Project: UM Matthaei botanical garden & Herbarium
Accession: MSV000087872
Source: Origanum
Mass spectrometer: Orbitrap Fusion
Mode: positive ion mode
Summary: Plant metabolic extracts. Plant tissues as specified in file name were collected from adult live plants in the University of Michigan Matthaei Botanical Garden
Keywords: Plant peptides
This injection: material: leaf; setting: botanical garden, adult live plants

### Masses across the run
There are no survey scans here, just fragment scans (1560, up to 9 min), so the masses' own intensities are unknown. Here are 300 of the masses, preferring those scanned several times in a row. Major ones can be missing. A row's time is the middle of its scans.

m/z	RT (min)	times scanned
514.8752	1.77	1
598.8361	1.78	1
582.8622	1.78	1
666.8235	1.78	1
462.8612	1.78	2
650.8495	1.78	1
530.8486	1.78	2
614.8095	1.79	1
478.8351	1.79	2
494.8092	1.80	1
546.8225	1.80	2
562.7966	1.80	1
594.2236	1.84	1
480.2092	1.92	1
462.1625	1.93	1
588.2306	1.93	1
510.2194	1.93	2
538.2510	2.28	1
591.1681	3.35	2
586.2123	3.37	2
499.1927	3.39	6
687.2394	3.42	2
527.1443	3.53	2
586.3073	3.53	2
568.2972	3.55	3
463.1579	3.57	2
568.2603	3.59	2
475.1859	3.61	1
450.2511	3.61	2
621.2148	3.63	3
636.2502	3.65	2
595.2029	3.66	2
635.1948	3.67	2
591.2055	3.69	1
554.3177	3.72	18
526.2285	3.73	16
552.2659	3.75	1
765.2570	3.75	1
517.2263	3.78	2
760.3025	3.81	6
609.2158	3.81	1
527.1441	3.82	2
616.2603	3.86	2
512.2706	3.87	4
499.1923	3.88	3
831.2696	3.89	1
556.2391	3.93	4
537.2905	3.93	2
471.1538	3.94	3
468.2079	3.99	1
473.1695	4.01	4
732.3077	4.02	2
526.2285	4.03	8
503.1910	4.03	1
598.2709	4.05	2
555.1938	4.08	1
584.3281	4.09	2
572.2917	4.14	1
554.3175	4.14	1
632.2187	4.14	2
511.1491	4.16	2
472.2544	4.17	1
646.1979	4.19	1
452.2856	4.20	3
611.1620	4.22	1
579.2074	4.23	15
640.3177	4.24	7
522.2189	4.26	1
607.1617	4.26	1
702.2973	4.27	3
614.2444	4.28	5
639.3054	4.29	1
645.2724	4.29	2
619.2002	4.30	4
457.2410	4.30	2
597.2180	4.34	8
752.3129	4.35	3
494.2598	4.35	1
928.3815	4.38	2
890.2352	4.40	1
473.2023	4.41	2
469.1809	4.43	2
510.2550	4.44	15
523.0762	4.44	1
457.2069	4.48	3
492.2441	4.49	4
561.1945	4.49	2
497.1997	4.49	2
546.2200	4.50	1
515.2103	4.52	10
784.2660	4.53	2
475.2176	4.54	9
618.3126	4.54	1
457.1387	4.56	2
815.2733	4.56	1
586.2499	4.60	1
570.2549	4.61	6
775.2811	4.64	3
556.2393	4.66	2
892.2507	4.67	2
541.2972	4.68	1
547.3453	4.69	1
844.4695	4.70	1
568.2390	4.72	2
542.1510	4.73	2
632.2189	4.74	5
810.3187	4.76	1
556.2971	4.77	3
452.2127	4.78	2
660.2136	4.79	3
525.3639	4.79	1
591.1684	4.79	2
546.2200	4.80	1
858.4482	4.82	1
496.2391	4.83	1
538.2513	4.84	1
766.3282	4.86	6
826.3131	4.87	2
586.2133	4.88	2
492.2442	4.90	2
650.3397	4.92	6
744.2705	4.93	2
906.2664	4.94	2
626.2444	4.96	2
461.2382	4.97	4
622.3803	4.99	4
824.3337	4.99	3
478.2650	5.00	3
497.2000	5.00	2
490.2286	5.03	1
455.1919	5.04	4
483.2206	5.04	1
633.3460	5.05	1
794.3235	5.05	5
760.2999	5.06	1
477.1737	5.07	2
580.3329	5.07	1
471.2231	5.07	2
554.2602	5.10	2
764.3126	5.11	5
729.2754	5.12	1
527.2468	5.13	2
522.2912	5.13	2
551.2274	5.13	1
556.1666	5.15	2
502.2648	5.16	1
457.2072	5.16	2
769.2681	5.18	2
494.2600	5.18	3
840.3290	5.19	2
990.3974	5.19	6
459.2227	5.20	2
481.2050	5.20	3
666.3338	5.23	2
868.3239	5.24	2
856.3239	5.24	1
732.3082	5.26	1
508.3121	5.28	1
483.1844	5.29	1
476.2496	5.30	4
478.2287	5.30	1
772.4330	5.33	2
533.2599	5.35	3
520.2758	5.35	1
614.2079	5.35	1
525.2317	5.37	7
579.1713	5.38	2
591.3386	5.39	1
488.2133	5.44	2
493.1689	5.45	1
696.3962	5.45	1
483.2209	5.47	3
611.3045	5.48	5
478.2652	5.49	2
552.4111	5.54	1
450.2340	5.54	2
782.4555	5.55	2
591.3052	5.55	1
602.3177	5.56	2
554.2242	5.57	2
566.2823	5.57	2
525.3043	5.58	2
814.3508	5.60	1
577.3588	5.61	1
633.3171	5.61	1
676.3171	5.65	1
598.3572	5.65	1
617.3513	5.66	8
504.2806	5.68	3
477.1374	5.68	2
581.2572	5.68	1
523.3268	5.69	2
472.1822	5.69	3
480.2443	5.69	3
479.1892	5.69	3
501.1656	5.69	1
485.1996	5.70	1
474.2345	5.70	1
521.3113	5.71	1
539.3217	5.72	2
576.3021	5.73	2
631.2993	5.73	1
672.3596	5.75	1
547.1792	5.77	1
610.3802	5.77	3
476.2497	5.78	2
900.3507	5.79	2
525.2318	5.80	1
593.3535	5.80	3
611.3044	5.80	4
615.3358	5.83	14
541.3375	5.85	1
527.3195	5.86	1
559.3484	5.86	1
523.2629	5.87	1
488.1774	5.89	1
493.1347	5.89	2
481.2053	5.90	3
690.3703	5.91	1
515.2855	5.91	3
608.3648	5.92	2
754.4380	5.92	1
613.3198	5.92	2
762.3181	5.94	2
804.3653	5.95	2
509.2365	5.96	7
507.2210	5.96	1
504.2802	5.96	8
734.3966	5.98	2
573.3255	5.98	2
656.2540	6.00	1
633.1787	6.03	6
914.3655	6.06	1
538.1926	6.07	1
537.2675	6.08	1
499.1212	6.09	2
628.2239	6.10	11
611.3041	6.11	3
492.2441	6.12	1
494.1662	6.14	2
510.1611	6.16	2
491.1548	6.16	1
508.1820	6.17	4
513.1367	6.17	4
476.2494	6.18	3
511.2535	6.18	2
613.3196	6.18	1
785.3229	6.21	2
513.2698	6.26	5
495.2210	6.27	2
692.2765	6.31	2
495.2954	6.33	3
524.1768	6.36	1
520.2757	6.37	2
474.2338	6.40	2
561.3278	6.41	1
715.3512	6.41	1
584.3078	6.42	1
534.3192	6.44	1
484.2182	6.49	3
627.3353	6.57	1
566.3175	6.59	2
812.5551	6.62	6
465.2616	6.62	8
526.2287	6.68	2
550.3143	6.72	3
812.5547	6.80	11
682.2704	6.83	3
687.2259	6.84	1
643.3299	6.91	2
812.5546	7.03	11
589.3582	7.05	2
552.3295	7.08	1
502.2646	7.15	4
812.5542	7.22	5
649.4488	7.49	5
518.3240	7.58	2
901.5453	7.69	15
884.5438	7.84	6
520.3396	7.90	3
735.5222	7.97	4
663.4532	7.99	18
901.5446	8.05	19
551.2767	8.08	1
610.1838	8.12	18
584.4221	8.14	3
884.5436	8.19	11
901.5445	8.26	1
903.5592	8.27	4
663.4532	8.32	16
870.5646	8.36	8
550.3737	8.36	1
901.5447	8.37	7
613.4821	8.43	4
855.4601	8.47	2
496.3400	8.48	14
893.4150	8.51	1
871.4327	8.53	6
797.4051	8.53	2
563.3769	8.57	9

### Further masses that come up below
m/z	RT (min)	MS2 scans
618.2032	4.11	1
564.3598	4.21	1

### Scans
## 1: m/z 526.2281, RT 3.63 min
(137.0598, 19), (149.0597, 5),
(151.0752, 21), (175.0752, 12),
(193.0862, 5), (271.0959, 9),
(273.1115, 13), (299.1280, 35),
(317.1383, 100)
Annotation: Tentatively 4,7'-Epoxy-3'-methoxy-4',5,9,9'-lignanetetrol 9'-glucoside, COc1cc(C2Oc3c(O)cc(CCCO)cc3C2COC2OC(CO)C(O)C(O)C2O)ccc1O or a related isomer (C25H32O11, [M+NH4]+). Estimated probability 0.52. Likely class: 2-arylbenzofuran flavonoids.
Peaks:
137.0598 = C8H9O2+
149.0597 = C9H9O2+
151.0752 = C9H11O2+
175.0752 = C11H11O2+
193.0862 = C11H13O3+
271.0959 = C16H15O4+
273.1115 = C16H17O4+
299.1280 = C18H19O4+
317.1383 = C18H21O5+
Possible structures for C25H32O11 [M+NH4]+ (probability):
28% 4,7'-Epoxy-3'-methoxy-4',5,9,9'-lignanetetrol 9'-glucoside, COc1cc(C2Oc3c(O)cc(CCCO)cc3C2COC2OC(CO)C(O)C(O)C2O)ccc1O
4% Massonianoside D, COc1cc(C2Oc3c(O)cc(CCCO)cc3C2CO)ccc1OC1OC(CO)C(O)C(O)C1O
68% other

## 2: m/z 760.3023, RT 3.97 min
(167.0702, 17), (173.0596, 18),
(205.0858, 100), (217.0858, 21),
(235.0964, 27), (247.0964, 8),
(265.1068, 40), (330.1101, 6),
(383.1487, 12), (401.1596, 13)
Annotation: Level 2: Eleutheroside E | C34H46O18 | [M+NH4]+ | COc1cc(C2OCC3C(c4cc(OC)c(OC5OC(CO)C(O)C(O)C5O)c(OC)c4)OCC23)cc(OC)c1OC1OC(CO)C(O)C(O)C1O Regioisomers cannot be ruled out by MS2. Belongs to Lignan glycosides.
Peaks:
167.0702 = C9H11O3+
173.0596 = C11H9O2+
205.0858 = C12H13O3+
217.0858 = C13H13O3+
235.0964 = C13H15O4+
247.0964 = C14H15O4+
265.1068 = C14H17O5+
383.1487 = C22H23O6+
401.1596 = C22H25O7+

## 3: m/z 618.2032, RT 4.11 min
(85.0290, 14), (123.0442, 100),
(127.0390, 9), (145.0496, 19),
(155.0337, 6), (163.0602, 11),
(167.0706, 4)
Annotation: Tentatively O=C(OCc1ccc(OC2OC(CO)C(O)C(O)C2O)c(O)c1)c1ccc(O)c(OC2OC(CO)C(O)C(O)C2O)c1 or a related isomer (C26H32O16, [M+NH4]+). Estimated probability 0.52.
Peaks:
85.0290 = C4H5O2+
123.0442 = C7H7O2+
145.0496 = C6H9O4+
155.0337 = C7H7O4+
163.0602 = C6H11O5+

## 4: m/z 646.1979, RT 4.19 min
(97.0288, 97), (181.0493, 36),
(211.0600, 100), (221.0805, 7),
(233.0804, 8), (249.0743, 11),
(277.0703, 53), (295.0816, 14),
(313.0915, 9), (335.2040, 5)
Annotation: Tentatively COc1cc(C(=O)OCC2(O)COC(OC3C(Oc4ccc(O)c(C(=O)O)c4)OC(CO)C(O)C3O)C2O)cc(OC)c1O or a related isomer (C27H32O17, [M+NH4]+). Estimated probability 0.52. Likely class: Tannins.
Peaks:
97.0288 = C5H5O2+
181.0493 = C9H9O4+
211.0600 = C10H11O5+
221.0805 = C12H13O4+
233.0804 = C13H13O4+
277.0703 = C14H13O6+
295.0816 = C14H15O7+
313.0915 = C14H17O8+
Possible structures for C27H32O17 [M+NH4]+ (probability):
36% COc1cc(C(=O)OCC2(O)COC(OC3C(Oc4ccc(O)c(C(=O)O)c4)OC(CO)C(O)C3O)C2O)cc(OC)c1O
64% other

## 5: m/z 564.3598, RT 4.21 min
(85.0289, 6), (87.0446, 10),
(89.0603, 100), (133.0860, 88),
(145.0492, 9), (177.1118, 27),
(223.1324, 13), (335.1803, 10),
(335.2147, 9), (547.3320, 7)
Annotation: Level 3: C24H50O13 | [M+NH4]+ | dodecaethylene glycol or isomer | OCCOCCOCCOCCOCCOCCOCCOCCOCCOCCOCCOCCO. Class: Organic oxygen compounds > Organooxygen compounds.
Peaks:
87.0446 = C4H7O2+
89.0603 = C4H9O2+
133.0860 = C6H13O3+
177.1118 = C8H17O4+
547.3320 = C24H51O13+ (NH3 lost)

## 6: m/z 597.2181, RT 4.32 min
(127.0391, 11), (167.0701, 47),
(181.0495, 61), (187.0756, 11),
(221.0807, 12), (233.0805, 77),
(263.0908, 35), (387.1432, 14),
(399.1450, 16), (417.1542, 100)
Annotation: Tentatively COc1cc(C(=O)C2COC(c3cc(OC)c(OC4OC(CO)C(O)C(O)C4O)c(OC)c3)C2CO)cc(OC)c1O or a related isomer (C28H36O14, [M+H]+). Estimated probability 0.52. Likely class: Lignan glycosides.
Peaks:
167.0701 = C9H11O3+
181.0495 = C9H9O4+
187.0756 = C12H11O2+
221.0807 = C12H13O4+
233.0805 = C13H13O4+
263.0908 = C14H15O5+
387.1432 = C21H23O7+
399.1450 = C22H23O7+
417.1542 = C22H25O8+

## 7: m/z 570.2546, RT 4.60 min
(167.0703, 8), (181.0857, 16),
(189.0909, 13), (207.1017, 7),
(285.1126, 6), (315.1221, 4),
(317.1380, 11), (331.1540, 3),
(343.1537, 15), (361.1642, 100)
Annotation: Tentatively COc1cc(C2Oc3c(OC)cc(CCCO)cc3C2COC2OC(CO)C(O)C(O)C2O)cc(OC)c1O or a related isomer (C27H36O12, [M+NH4]+). Estimated probability 0.52. Likely class: 2-arylbenzofuran flavonoids.
Peaks:
167.0703 = C9H11O3+
181.0857 = C10H13O3+
189.0909 = C12H13O2+
207.1017 = C12H15O3+
285.1126 = C17H17O4+
315.1221 = C18H19O5+
317.1380 = C18H21O5+
343.1537 = C20H23O5+
361.1642 = C20H25O6+

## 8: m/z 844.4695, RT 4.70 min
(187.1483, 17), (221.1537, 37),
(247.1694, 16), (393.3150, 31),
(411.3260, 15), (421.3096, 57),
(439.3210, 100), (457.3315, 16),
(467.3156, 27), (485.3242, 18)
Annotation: [M+NH4]+ of C42H66O16; probably 3-Glu-28-Glu Medicagenic acid (NMR), CC1(C)CCC2(C(=O)OC3OC(CO)C(O)C(O)C3O)CCC3(C)C(=CCC4C5(C)CC(O)C(OC6OC(CO)C(O)C(O)C6O)C(C)(C(=O)O)C5CCC43C)C2C1 or a near isomer. Estimated probability 0.84.
Peaks:
187.1483 = C14H19+
221.1537 = C14H21O2+
247.1694 = C16H23O2+
393.3150 = C28H41O+
411.3260 = C28H43O2+
421.3096 = C29H41O2+
439.3210 = C29H43O3+
457.3315 = C29H45O4+
467.3156 = C30H43O4+
485.3242 = C30H45O5+

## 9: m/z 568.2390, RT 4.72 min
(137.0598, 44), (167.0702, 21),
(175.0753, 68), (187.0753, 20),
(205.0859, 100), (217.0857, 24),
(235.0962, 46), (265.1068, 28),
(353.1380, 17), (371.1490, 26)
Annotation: Tentatively Isoeucommin A, COc1cc(C2OCC3C(c4cc(OC)c(O)c(OC)c4)OCC23)ccc1OC1OC(CO)C(O)C(O)C1O or a related isomer (C27H34O12, [M+NH4]+). Estimated probability 0.52. Likely class: Lignan glycosides.
Peaks:
137.0598 = C8H9O2+
167.0702 = C9H11O3+
175.0753 = C11H11O2+
187.0753 = C12H11O2+
205.0859 = C12H13O3+
217.0857 = C13H13O3+
235.0962 = C13H15O4+
265.1068 = C14H17O5+
371.1490 = C21H23O6+
Possible structures for C27H34O12 [M+NH4]+ (probability):
26% Isoeucommin A, COc1cc(C2OCC3C(c4cc(OC)c(O)c(OC)c4)OCC23)ccc1OC1OC(CO)C(O)C(O)C1O
11% Eucommin A, COc1cc(C2OCC3C(c4cc(OC)c(OC5OC(CO)C(O)C(O)C5O)c(OC)c4)OCC23)ccc1O
63% other

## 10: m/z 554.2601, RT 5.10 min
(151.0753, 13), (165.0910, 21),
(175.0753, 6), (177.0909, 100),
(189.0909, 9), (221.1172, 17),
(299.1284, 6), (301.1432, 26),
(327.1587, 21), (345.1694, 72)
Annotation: [M+NH4]+ of C27H36O11; probably COc1ccc(C2Oc3c(OC)cc(CCCO)cc3C2COC2OC(CO)C(O)C(O)C2O)cc1OC or a near isomer. Estimated probability 0.88. Likely class: 2-arylbenzofuran flavonoids.
Peaks:
151.0753 = C9H11O2+
165.0910 = C10H13O2+
175.0753 = C11H11O2+
177.0909 = C11H13O2+
189.0909 = C12H13O2+
221.1172 = C13H17O3+
299.1284 = C18H19O4+
301.1432 = C18H21O4+
327.1587 = C20H23O4+
345.1694 = C20H25O5+
Possible structures for C27H36O11 [M+NH4]+ (probability):
38% COc1ccc(C2Oc3c(OC)cc(CCCO)cc3C2COC2OC(CO)C(O)C(O)C2O)cc1OC
62% other

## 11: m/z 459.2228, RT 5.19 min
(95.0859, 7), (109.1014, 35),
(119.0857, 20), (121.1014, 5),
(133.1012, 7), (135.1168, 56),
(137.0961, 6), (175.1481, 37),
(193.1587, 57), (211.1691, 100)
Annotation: Tentatively CC1=CC(=O)CC(C)(C)C1CCC(C)OC1OC(COC(=O)CC(=O)O)C(O)C(O)C1O or a related isomer (C22H34O10, [M+H]+). Estimated probability 0.70. Likely class: Fatty Acyls.
Peaks:
95.0859 = C7H11+
109.1014 = C8H13+
119.0857 = C9H11+
121.1014 = C9H13+
133.1012 = C10H13+
135.1168 = C10H15+
137.0961 = C9H13O+
175.1481 = C13H19+
193.1587 = C13H21O+
211.1691 = C13H23O2+

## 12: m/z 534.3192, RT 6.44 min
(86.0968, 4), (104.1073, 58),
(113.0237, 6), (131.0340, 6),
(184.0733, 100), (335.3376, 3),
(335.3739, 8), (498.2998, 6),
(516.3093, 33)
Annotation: Likely the lipid PC 18:2 (C26H48NO8P, [M+H]+). Estimated probability 0.86.
Peaks:
104.1073 = C5H14NO+
113.0237 = C5H5O3+
131.0340 = C5H7O4+
184.0733 = C5H15NO4P+
498.2998 = C26H45NO6P+ (2 H2O lost)
516.3093 = C26H47NO7P+ (H2O lost)

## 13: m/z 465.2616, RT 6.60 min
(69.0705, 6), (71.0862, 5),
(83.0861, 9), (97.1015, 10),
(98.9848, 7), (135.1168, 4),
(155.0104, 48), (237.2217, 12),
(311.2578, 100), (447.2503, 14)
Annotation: A weak lead: LPG 16:1, C22H43O9P, [M+H-H2O]+. Estimated probability 0.61.
Peaks:
69.0705 = C5H9+
71.0862 = C5H11+
83.0861 = C6H11+
97.1015 = C7H13+
98.9848 = H4O4P+
135.1168 = C10H15+
155.0104 = C3H8O5P+
237.2217 = C16H29O+
311.2578 = C19H35O3+
447.2503 = C22H40O7P+ (H2O lost)

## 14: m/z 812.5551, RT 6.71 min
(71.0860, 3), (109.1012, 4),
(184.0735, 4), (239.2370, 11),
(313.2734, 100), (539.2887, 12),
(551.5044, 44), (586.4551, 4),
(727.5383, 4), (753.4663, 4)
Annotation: sulfoquinovosyldiacylglycerol; SQDG 16:0_16:0; C41H78O12S; [M+NH4]+.
Peaks:
109.1012 = C8H13+
239.2370 = C16H31O+
313.2734 = C19H37O3+
539.2887 = C25H47O10S+
551.5044 = C35H67O4+

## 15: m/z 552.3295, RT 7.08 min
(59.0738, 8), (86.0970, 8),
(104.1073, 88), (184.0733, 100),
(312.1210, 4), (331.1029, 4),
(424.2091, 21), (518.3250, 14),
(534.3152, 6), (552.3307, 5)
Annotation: A weak lead: LPC 18:2;O2, C26H50NO9P, [M+H]+. Estimated probability 0.88.
Peaks:
86.0970 = C5H12N+
104.1073 = C5H14NO+
184.0733 = C5H15NO4P+
424.2091 = C18H35NO8P+
552.3307 = C26H51NO9P+ precursor

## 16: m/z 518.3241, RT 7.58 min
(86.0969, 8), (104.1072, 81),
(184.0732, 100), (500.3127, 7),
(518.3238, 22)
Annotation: [M+H]+ of LPC 18:3, C26H48NO7P (rule-based lipid annotation). Double-bond position and branching are not determined.
Peaks:
86.0969 = C5H12N+
104.1072 = C5H14NO+
184.0732 = C5H15NO4P+
500.3127 = C26H47NO6P+ (H2O lost)
518.3238 = C26H49NO7P+ precursor

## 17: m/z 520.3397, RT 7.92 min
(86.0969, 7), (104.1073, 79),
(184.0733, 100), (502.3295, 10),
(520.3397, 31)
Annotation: Level 3: LPC 18:2 | C26H50NO7P | [M+H]+. Double-bond position and branching are not determined.
Peaks:
86.0969 = C5H12N+
104.1073 = C5H14NO+
184.0733 = C5H15NO4P+
502.3295 = C26H49NO6P+ (H2O lost)
520.3397 = C26H51NO7P+ precursor

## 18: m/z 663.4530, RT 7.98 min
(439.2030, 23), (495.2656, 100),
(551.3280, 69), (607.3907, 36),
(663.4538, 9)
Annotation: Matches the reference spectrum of Tris(2,4-di-tert-butylphenyl)phosphate. Formula C42H63O4P, ion [M+H]+, structure c1c(C(C)(C)C)ccc(OP(=O)(Oc2ccc(C(C)(C)C)cc2C(C)(C)C)Oc2ccc(C(C)(C)C)cc2C(C)(C)C)c1C(C)(C)C. (Organic acids and derivatives > Organic phosphoric acids and derivatives).
Peaks:
439.2030 = C26H32O4P+
495.2656 = C30H40O4P+
551.3280 = C34H48O4P+
607.3907 = C38H56O4P+ (C4H8 lost)
663.4538 = C42H64O4P+ precursor

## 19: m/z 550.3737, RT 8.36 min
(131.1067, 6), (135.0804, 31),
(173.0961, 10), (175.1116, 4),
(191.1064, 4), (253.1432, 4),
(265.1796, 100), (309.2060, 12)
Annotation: [M+NH4]+ of C31H48O7; best candidate, uncertain: CCCCOCCOCC(O)COc1ccc(C(C)(C)c2ccc(OCC(O)COCCCC)cc2)cc1. Estimated probability 0.65. Likely class: Benzene and substituted derivatives.
Peaks:
131.1067 = C7H15O2+
135.0804 = C9H11O+
173.0961 = C12H13O+
175.1116 = C12H15O+
253.1432 = C14H21O4+
265.1796 = C16H25O3+
309.2060 = C18H29O4+
Possible structures for C31H48O7 [M+NH4]+ (probability):
65% CCCCOCCOCC(O)COc1ccc(C(C)(C)c2ccc(OCC(O)COCCCC)cc2)cc1
3% CC(C)COCCOCC(O)COc1ccc(C(C)(C)c2ccc(OCC(O)COCC(C)C)cc2)cc1 (in silico)
32% other

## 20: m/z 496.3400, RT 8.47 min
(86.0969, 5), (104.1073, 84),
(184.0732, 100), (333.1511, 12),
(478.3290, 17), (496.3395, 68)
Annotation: Fragments are those of a lysophosphatidylcholine. Mass fits LPC 16:0, C24H50NO7P, as [M+H]+. The spectrum gives chain length, not branching or attachment site.
Peaks:
86.0969 = C5H12N+
104.1073 = C5H14NO+
184.0732 = C5H15NO4P+
478.3290 = C24H49NO6P+ (H2O lost)
496.3395 = C24H51NO7P+ precursor

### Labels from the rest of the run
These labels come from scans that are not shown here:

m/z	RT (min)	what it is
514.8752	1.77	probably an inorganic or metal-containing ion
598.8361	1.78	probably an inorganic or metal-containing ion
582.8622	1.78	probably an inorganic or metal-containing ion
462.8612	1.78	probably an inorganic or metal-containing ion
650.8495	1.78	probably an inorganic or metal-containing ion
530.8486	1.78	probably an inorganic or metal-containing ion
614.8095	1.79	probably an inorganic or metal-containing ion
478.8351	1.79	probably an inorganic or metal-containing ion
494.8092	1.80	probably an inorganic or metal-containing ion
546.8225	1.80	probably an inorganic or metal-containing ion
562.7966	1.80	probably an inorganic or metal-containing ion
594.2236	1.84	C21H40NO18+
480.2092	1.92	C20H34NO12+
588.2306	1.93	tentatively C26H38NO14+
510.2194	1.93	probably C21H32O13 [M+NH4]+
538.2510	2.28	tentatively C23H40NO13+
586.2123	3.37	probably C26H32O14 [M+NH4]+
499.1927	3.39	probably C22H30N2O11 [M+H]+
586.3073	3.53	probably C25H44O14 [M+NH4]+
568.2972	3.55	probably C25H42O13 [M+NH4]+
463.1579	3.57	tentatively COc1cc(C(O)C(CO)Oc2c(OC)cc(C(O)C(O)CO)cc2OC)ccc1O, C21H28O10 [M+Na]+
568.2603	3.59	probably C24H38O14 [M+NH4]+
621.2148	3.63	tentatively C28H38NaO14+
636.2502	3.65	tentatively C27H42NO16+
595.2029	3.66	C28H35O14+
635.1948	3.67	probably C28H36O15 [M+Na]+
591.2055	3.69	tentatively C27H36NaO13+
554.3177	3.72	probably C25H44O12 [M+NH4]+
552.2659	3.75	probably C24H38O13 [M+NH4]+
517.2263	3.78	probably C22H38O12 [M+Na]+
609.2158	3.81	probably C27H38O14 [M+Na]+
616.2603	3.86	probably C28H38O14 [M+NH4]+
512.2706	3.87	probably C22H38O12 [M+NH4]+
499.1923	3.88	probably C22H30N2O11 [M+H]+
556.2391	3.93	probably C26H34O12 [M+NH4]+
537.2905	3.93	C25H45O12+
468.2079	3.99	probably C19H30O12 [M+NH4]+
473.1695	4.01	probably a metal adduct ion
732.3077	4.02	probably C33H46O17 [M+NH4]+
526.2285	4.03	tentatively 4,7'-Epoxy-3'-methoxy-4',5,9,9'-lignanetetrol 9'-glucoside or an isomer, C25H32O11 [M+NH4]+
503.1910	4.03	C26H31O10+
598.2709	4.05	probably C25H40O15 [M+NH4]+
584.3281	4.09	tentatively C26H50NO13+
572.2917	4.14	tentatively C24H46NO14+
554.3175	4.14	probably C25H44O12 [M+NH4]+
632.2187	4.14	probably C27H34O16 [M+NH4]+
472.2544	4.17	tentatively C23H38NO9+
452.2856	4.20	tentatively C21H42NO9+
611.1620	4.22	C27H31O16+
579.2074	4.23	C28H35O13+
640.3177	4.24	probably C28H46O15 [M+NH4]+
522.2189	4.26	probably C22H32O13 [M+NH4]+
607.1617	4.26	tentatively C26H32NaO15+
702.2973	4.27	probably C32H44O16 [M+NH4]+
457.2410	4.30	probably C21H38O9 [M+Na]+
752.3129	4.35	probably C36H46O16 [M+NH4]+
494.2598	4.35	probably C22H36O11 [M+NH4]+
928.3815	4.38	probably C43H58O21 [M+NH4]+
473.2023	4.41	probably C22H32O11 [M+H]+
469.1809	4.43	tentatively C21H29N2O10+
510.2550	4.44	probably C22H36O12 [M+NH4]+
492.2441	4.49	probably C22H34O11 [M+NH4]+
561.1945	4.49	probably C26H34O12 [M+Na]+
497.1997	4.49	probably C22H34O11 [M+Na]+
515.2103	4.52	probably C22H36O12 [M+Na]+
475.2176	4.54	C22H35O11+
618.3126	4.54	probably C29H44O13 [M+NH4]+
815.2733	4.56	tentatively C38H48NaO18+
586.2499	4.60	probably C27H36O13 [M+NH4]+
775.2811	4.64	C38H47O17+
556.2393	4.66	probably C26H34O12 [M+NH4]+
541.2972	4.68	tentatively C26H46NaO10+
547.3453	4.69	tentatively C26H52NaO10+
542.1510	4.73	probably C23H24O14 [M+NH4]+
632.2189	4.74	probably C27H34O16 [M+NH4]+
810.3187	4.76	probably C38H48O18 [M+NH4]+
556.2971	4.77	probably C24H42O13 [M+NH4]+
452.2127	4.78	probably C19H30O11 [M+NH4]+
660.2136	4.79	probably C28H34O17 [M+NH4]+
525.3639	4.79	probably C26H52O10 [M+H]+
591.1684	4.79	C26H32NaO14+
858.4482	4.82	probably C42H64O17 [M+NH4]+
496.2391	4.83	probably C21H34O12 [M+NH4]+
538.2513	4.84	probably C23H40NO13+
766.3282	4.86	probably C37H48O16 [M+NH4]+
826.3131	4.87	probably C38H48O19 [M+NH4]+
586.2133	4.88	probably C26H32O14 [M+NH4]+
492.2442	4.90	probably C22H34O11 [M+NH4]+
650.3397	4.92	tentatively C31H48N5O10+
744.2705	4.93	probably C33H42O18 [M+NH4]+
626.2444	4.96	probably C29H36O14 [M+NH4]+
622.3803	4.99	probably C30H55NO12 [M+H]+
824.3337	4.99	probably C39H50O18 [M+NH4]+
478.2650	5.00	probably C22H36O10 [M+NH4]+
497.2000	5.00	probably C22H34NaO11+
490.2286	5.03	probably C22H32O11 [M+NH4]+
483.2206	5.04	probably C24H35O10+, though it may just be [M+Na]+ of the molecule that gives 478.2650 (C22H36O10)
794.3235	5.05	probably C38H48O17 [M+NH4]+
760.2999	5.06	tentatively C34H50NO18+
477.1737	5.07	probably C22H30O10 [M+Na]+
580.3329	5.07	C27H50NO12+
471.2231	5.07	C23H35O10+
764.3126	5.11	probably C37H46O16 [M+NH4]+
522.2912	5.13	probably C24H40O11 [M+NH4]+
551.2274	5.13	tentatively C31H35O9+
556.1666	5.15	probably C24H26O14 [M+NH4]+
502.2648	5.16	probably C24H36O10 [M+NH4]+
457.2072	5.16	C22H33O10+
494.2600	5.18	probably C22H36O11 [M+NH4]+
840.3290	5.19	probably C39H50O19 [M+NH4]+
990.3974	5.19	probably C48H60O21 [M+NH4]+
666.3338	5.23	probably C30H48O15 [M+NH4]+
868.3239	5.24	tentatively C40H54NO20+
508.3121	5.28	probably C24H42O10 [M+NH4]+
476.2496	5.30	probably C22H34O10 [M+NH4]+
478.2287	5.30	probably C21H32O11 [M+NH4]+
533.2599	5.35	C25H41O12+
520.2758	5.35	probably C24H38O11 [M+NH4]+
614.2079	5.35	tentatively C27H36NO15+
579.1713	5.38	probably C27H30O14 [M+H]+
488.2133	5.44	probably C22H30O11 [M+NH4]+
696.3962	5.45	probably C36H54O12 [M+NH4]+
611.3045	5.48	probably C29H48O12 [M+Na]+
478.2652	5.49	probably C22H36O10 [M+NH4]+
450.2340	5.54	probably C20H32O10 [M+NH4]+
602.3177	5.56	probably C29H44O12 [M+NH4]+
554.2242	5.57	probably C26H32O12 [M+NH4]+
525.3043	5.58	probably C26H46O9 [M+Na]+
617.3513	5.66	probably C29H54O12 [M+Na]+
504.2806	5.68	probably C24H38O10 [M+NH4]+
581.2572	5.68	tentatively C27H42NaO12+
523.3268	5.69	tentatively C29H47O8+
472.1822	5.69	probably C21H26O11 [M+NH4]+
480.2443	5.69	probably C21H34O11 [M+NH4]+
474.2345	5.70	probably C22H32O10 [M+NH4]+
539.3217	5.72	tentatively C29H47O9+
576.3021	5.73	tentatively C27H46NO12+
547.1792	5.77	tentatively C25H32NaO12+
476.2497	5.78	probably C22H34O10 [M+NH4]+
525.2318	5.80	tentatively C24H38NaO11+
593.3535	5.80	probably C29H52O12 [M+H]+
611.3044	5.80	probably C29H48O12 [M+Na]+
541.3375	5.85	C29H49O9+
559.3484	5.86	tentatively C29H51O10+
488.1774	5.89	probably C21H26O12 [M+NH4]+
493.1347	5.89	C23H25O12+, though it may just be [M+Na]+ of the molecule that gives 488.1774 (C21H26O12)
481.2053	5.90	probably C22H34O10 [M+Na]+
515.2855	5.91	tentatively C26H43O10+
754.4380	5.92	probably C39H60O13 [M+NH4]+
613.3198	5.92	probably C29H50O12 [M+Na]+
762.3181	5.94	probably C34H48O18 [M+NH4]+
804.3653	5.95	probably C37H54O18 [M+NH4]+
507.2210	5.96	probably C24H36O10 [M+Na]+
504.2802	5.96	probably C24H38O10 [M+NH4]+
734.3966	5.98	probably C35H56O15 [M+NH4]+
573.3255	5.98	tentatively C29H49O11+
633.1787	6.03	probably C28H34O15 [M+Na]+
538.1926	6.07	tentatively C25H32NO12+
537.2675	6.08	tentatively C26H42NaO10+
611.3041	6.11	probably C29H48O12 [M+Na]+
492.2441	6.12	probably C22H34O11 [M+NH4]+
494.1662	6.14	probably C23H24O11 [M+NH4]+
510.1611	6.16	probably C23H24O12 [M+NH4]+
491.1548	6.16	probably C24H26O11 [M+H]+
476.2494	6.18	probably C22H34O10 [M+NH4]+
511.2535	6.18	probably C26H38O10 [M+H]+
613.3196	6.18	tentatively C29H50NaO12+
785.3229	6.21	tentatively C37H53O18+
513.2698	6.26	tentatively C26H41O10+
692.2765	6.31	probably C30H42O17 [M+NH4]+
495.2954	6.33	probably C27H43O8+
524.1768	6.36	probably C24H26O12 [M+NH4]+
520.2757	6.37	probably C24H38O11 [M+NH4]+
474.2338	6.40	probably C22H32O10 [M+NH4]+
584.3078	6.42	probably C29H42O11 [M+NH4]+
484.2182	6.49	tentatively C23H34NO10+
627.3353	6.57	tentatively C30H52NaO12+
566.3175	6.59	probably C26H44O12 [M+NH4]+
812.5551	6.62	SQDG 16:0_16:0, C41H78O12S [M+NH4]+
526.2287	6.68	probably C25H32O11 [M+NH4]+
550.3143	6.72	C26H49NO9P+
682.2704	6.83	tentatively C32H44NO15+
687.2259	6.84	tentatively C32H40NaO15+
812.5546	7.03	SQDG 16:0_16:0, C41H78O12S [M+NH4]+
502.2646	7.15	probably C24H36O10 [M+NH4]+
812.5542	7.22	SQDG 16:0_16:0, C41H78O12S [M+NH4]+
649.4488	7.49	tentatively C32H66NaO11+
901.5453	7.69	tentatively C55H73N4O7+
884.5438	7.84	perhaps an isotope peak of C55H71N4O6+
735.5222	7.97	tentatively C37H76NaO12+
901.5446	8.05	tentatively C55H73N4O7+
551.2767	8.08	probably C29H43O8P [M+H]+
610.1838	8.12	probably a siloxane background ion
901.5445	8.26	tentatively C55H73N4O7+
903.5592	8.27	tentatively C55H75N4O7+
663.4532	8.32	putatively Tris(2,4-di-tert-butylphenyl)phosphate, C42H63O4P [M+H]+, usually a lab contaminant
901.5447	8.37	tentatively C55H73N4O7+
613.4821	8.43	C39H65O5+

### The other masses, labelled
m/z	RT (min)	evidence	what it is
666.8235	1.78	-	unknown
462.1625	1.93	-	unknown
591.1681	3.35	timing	probably [M+Na]+ of the molecule that gives 586.2123 (C26H32O14)
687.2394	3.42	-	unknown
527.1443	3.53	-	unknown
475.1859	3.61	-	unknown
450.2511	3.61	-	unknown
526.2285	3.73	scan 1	tentatively 4,7'-Epoxy-3'-methoxy-4',5,9,9'-lignanetetrol 9'-glucoside or an isomer, C25H32O11 [M+NH4]+
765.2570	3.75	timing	probably [M+Na]+ of the molecule that gives 760.3025 (putatively Eleutheroside E or an isomer)
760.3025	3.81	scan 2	putatively Eleutheroside E or an isomer, C34H46O18 [M+NH4]+
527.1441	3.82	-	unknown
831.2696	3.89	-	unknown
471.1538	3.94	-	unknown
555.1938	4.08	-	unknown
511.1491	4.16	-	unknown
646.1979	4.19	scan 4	tentatively COc1cc(C(=O)OCC2(O)COC(OC3C(Oc4ccc(O)c(C(=O)O)c4)OC(CO)C(O)C3O)C2O)cc(OC)c1O or an isomer, C27H32O17 [M+NH4]+
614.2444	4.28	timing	probably [M+NH4]+ of the molecule that gives 597.2180 (C28H36O14)
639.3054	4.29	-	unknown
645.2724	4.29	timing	probably [M+Na]+ of the molecule that gives 640.3177 (C28H46O15)
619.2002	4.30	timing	probably [M+Na]+ of the molecule that gives 597.2180 (C28H36O14)
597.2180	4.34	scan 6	tentatively COc1cc(C(=O)C2COC(c3cc(OC)c(OC4OC(CO)C(O)C(O)C4O)c(OC)c3)C2CO)cc(OC)c1O or an isomer, C28H36O14 [M+H]+
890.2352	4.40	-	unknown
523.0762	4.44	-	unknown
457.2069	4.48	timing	probably [M+H-2H2O]+ of the molecule that gives 510.2550 (C22H36O12)
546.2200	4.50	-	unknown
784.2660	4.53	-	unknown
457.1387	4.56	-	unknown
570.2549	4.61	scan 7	tentatively COc1cc(C2Oc3c(OC)cc(CCCO)cc3C2COC2OC(CO)C(O)C(O)C2O)cc(OC)c1O or an isomer, C27H36O12 [M+NH4]+
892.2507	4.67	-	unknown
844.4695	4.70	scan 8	likely 3-Glu-28-Glu Medicagenic acid (NMR) or an isomer, C42H66O16 [M+NH4]+
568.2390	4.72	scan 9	tentatively Isoeucommin A or an isomer, C27H34O12 [M+NH4]+
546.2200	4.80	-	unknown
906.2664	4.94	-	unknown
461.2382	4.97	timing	probably [M+H]+ of the molecule that gives 478.2650 (C22H36O10)
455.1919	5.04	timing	probably [M+H]+ of the molecule that gives 477.1737 (C22H30O10)
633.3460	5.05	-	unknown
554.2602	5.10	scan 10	likely COc1ccc(C2Oc3c(OC)cc(CCCO)cc3C2COC2OC(CO)C(O)C(O)C2O)cc1OC or an isomer, C27H36O11 [M+NH4]+
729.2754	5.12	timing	probably [M+H-H2O]+ of the molecule that gives 764.3126 (C37H46O16)
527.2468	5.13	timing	probably [M+Na]+ of the molecule that gives 522.2912 (C24H40O11)
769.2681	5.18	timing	probably [M+Na]+ of the molecule that gives 764.3126 (C37H46O16)
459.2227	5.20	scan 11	tentatively CC1=CC(=O)CC(C)(C)C1CCC(C)OC1OC(COC(=O)CC(=O)O)C(O)C(O)C1O or an isomer, C22H34O10 [M+H]+
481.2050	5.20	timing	probably [M+Na]+ of the molecule that gives 459.2227 (C22H34O10)
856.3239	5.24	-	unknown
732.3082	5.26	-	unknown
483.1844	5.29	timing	probably [M+Na]+ of the molecule that gives 478.2287 (C21H32O11)
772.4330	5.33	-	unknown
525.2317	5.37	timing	probably [M+Na]+ of the molecule that gives 520.2758 (C24H38O11)
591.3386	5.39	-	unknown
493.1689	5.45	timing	probably [M+Na]+ of the molecule that gives 488.2133 (C22H30O11)
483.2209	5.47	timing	probably [M+Na]+ of the molecule that gives 478.2652 (C22H36O10)
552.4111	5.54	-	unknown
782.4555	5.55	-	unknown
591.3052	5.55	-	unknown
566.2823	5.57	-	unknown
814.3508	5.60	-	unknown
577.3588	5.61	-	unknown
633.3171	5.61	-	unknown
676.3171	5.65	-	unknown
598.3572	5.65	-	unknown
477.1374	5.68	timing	probably [M+Na]+ of the molecule that gives 472.1822 (C21H26O11)
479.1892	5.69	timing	probably [M+Na]+ of the molecule that gives 474.2345 (C22H32O10)
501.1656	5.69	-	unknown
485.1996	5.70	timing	probably [M+Na]+ of the molecule that gives 480.2443 (C21H34O11)
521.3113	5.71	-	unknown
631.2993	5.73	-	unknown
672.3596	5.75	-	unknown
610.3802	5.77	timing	probably [M+NH4]+ of the molecule that gives 593.3535 (C29H52O12)
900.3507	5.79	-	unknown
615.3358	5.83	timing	probably [M+Na]+ of the molecule that gives 593.3535 (C29H52O12)
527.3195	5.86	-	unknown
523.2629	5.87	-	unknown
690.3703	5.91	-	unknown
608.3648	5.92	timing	probably [M+NH4]+ of the molecule that gives 613.3198 (C29H50O12)
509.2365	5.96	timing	probably [M+Na]+ of the molecule that gives 504.2802 (C24H38O10)
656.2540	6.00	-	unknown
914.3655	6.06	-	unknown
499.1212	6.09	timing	probably [M+Na]+ of the molecule that gives 494.1662 (C23H24O11)
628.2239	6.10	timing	probably [M+NH4]+ of the molecule that gives 633.1787 (C28H34O15)
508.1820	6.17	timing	probably [M+NH4]+ of the molecule that gives 491.1548 (C24H26O11)
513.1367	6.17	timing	probably [M+Na]+ of the molecule that gives 491.1548 (C24H26O11)
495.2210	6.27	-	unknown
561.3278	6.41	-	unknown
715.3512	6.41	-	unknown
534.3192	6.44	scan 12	likely PC 18:2, C26H48NO8P [M+H]+
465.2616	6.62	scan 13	tentatively LPG 16:1, C22H43O9P [M+H-H2O]+
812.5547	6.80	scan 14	SQDG 16:0_16:0, C41H78O12S [M+NH4]+
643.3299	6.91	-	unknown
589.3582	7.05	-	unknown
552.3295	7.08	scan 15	tentatively LPC 18:2;O2, C26H50NO9P [M+H]+
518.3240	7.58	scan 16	LPC 18:3, C26H48NO7P [M+H]+
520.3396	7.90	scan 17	LPC 18:2, C26H50NO7P [M+H]+
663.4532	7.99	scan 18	putatively Tris(2,4-di-tert-butylphenyl)phosphate, C42H63O4P [M+H]+, usually a lab contaminant
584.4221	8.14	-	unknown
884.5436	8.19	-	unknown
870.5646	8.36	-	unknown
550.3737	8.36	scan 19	tentatively CCCCOCCOCC(O)COc1ccc(C(C)(C)c2ccc(OCC(O)COCCCC)cc2)cc1, C31H48O7 [M+NH4]+, usually a lab contaminant
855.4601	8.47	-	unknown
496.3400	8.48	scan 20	LPC 16:0, C24H50NO7P [M+H]+
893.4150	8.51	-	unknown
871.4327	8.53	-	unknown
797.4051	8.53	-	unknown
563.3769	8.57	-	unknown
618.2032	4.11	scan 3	tentatively O=C(OCc1ccc(OC2OC(CO)C(O)C(O)C2O)c(O)c1)c1ccc(O)c(OC2OC(CO)C(O)C(O)C2O)c1 or an isomer, C26H32O16 [M+NH4]+
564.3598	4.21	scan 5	tentatively dodecaethylene glycol or an isomer, C24H50O13 [M+NH4]+, usually a lab contaminant

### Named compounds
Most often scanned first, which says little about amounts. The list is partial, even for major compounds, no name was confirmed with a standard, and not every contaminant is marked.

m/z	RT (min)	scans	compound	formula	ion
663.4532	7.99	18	putatively Tris(2,4-di-tert-butylphenyl)phosphate, usually a lab contaminant	C42H63O4P	[M+H]+
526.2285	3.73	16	tentatively 4,7'-Epoxy-3'-methoxy-4',5,9,9'-lignanetetrol 9'-glucoside or an isomer	C25H32O11	[M+NH4]+
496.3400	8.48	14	LPC 16:0	C24H50NO7P	[M+H]+
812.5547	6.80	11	SQDG 16:0_16:0	C41H78O12S	[M+NH4]+
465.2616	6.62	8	tentatively LPG 16:1	C22H43O9P	[M+H-H2O]+
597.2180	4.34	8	tentatively COc1cc(C(=O)C2COC(c3cc(OC)c(OC4OC(CO)C(O)C(O)C4O)c(OC)c3)C2CO)cc(OC)c1O or an isomer	C28H36O14	[M+H]+
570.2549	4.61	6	tentatively COc1cc(C2Oc3c(OC)cc(CCCO)cc3C2COC2OC(CO)C(O)C(O)C2O)cc(OC)c1O or an isomer	C27H36O12	[M+NH4]+
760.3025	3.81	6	putatively Eleutheroside E or an isomer	C34H46O18	[M+NH4]+
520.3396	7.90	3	LPC 18:2	C26H50NO7P	[M+H]+
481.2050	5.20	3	tentatively CC1=CC(=O)CC(C)(C)C1CCC(C)OC1OC(COC(=O)CC(=O)O)C(O)C(O)C1O or an isomer	C22H34O10	probably [M+Na]+
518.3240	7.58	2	LPC 18:3	C26H48NO7P	[M+H]+
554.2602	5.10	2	likely COc1ccc(C2Oc3c(OC)cc(CCCO)cc3C2COC2OC(CO)C(O)C(O)C2O)cc1OC or an isomer	C27H36O11	[M+NH4]+
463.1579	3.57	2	tentatively COc1cc(C(O)C(CO)Oc2c(OC)cc(C(O)C(O)CO)cc2OC)ccc1O	C21H28O10	[M+Na]+
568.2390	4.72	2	tentatively Isoeucommin A or an isomer	C27H34O12	[M+NH4]+
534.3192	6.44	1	likely PC 18:2	C26H48NO8P	[M+H]+
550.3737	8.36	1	tentatively CCCCOCCOCC(O)COc1ccc(C(C)(C)c2ccc(OCC(O)COCCCC)cc2)cc1, usually a lab contaminant	C31H48O7	[M+NH4]+
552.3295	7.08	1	tentatively LPC 18:2;O2	C26H50NO9P	[M+H]+
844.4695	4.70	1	likely 3-Glu-28-Glu Medicagenic acid (NMR) or an isomer	C42H66O16	[M+NH4]+
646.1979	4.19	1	tentatively COc1cc(C(=O)OCC2(O)COC(OC3C(Oc4ccc(O)c(C(=O)O)c4)OC(CO)C(O)C3O)C2O)cc(OC)c1O or an isomer	C27H32O17	[M+NH4]+
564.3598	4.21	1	tentatively dodecaethylene glycol or an isomer, usually a lab contaminant	C24H50O13	[M+NH4]+
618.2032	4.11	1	tentatively O=C(OCc1ccc(OC2OC(CO)C(O)C(O)C2O)c(O)c1)c1ccc(O)c(OC2OC(CO)C(O)C(O)C2O)c1 or an isomer	C26H32O16	[M+NH4]+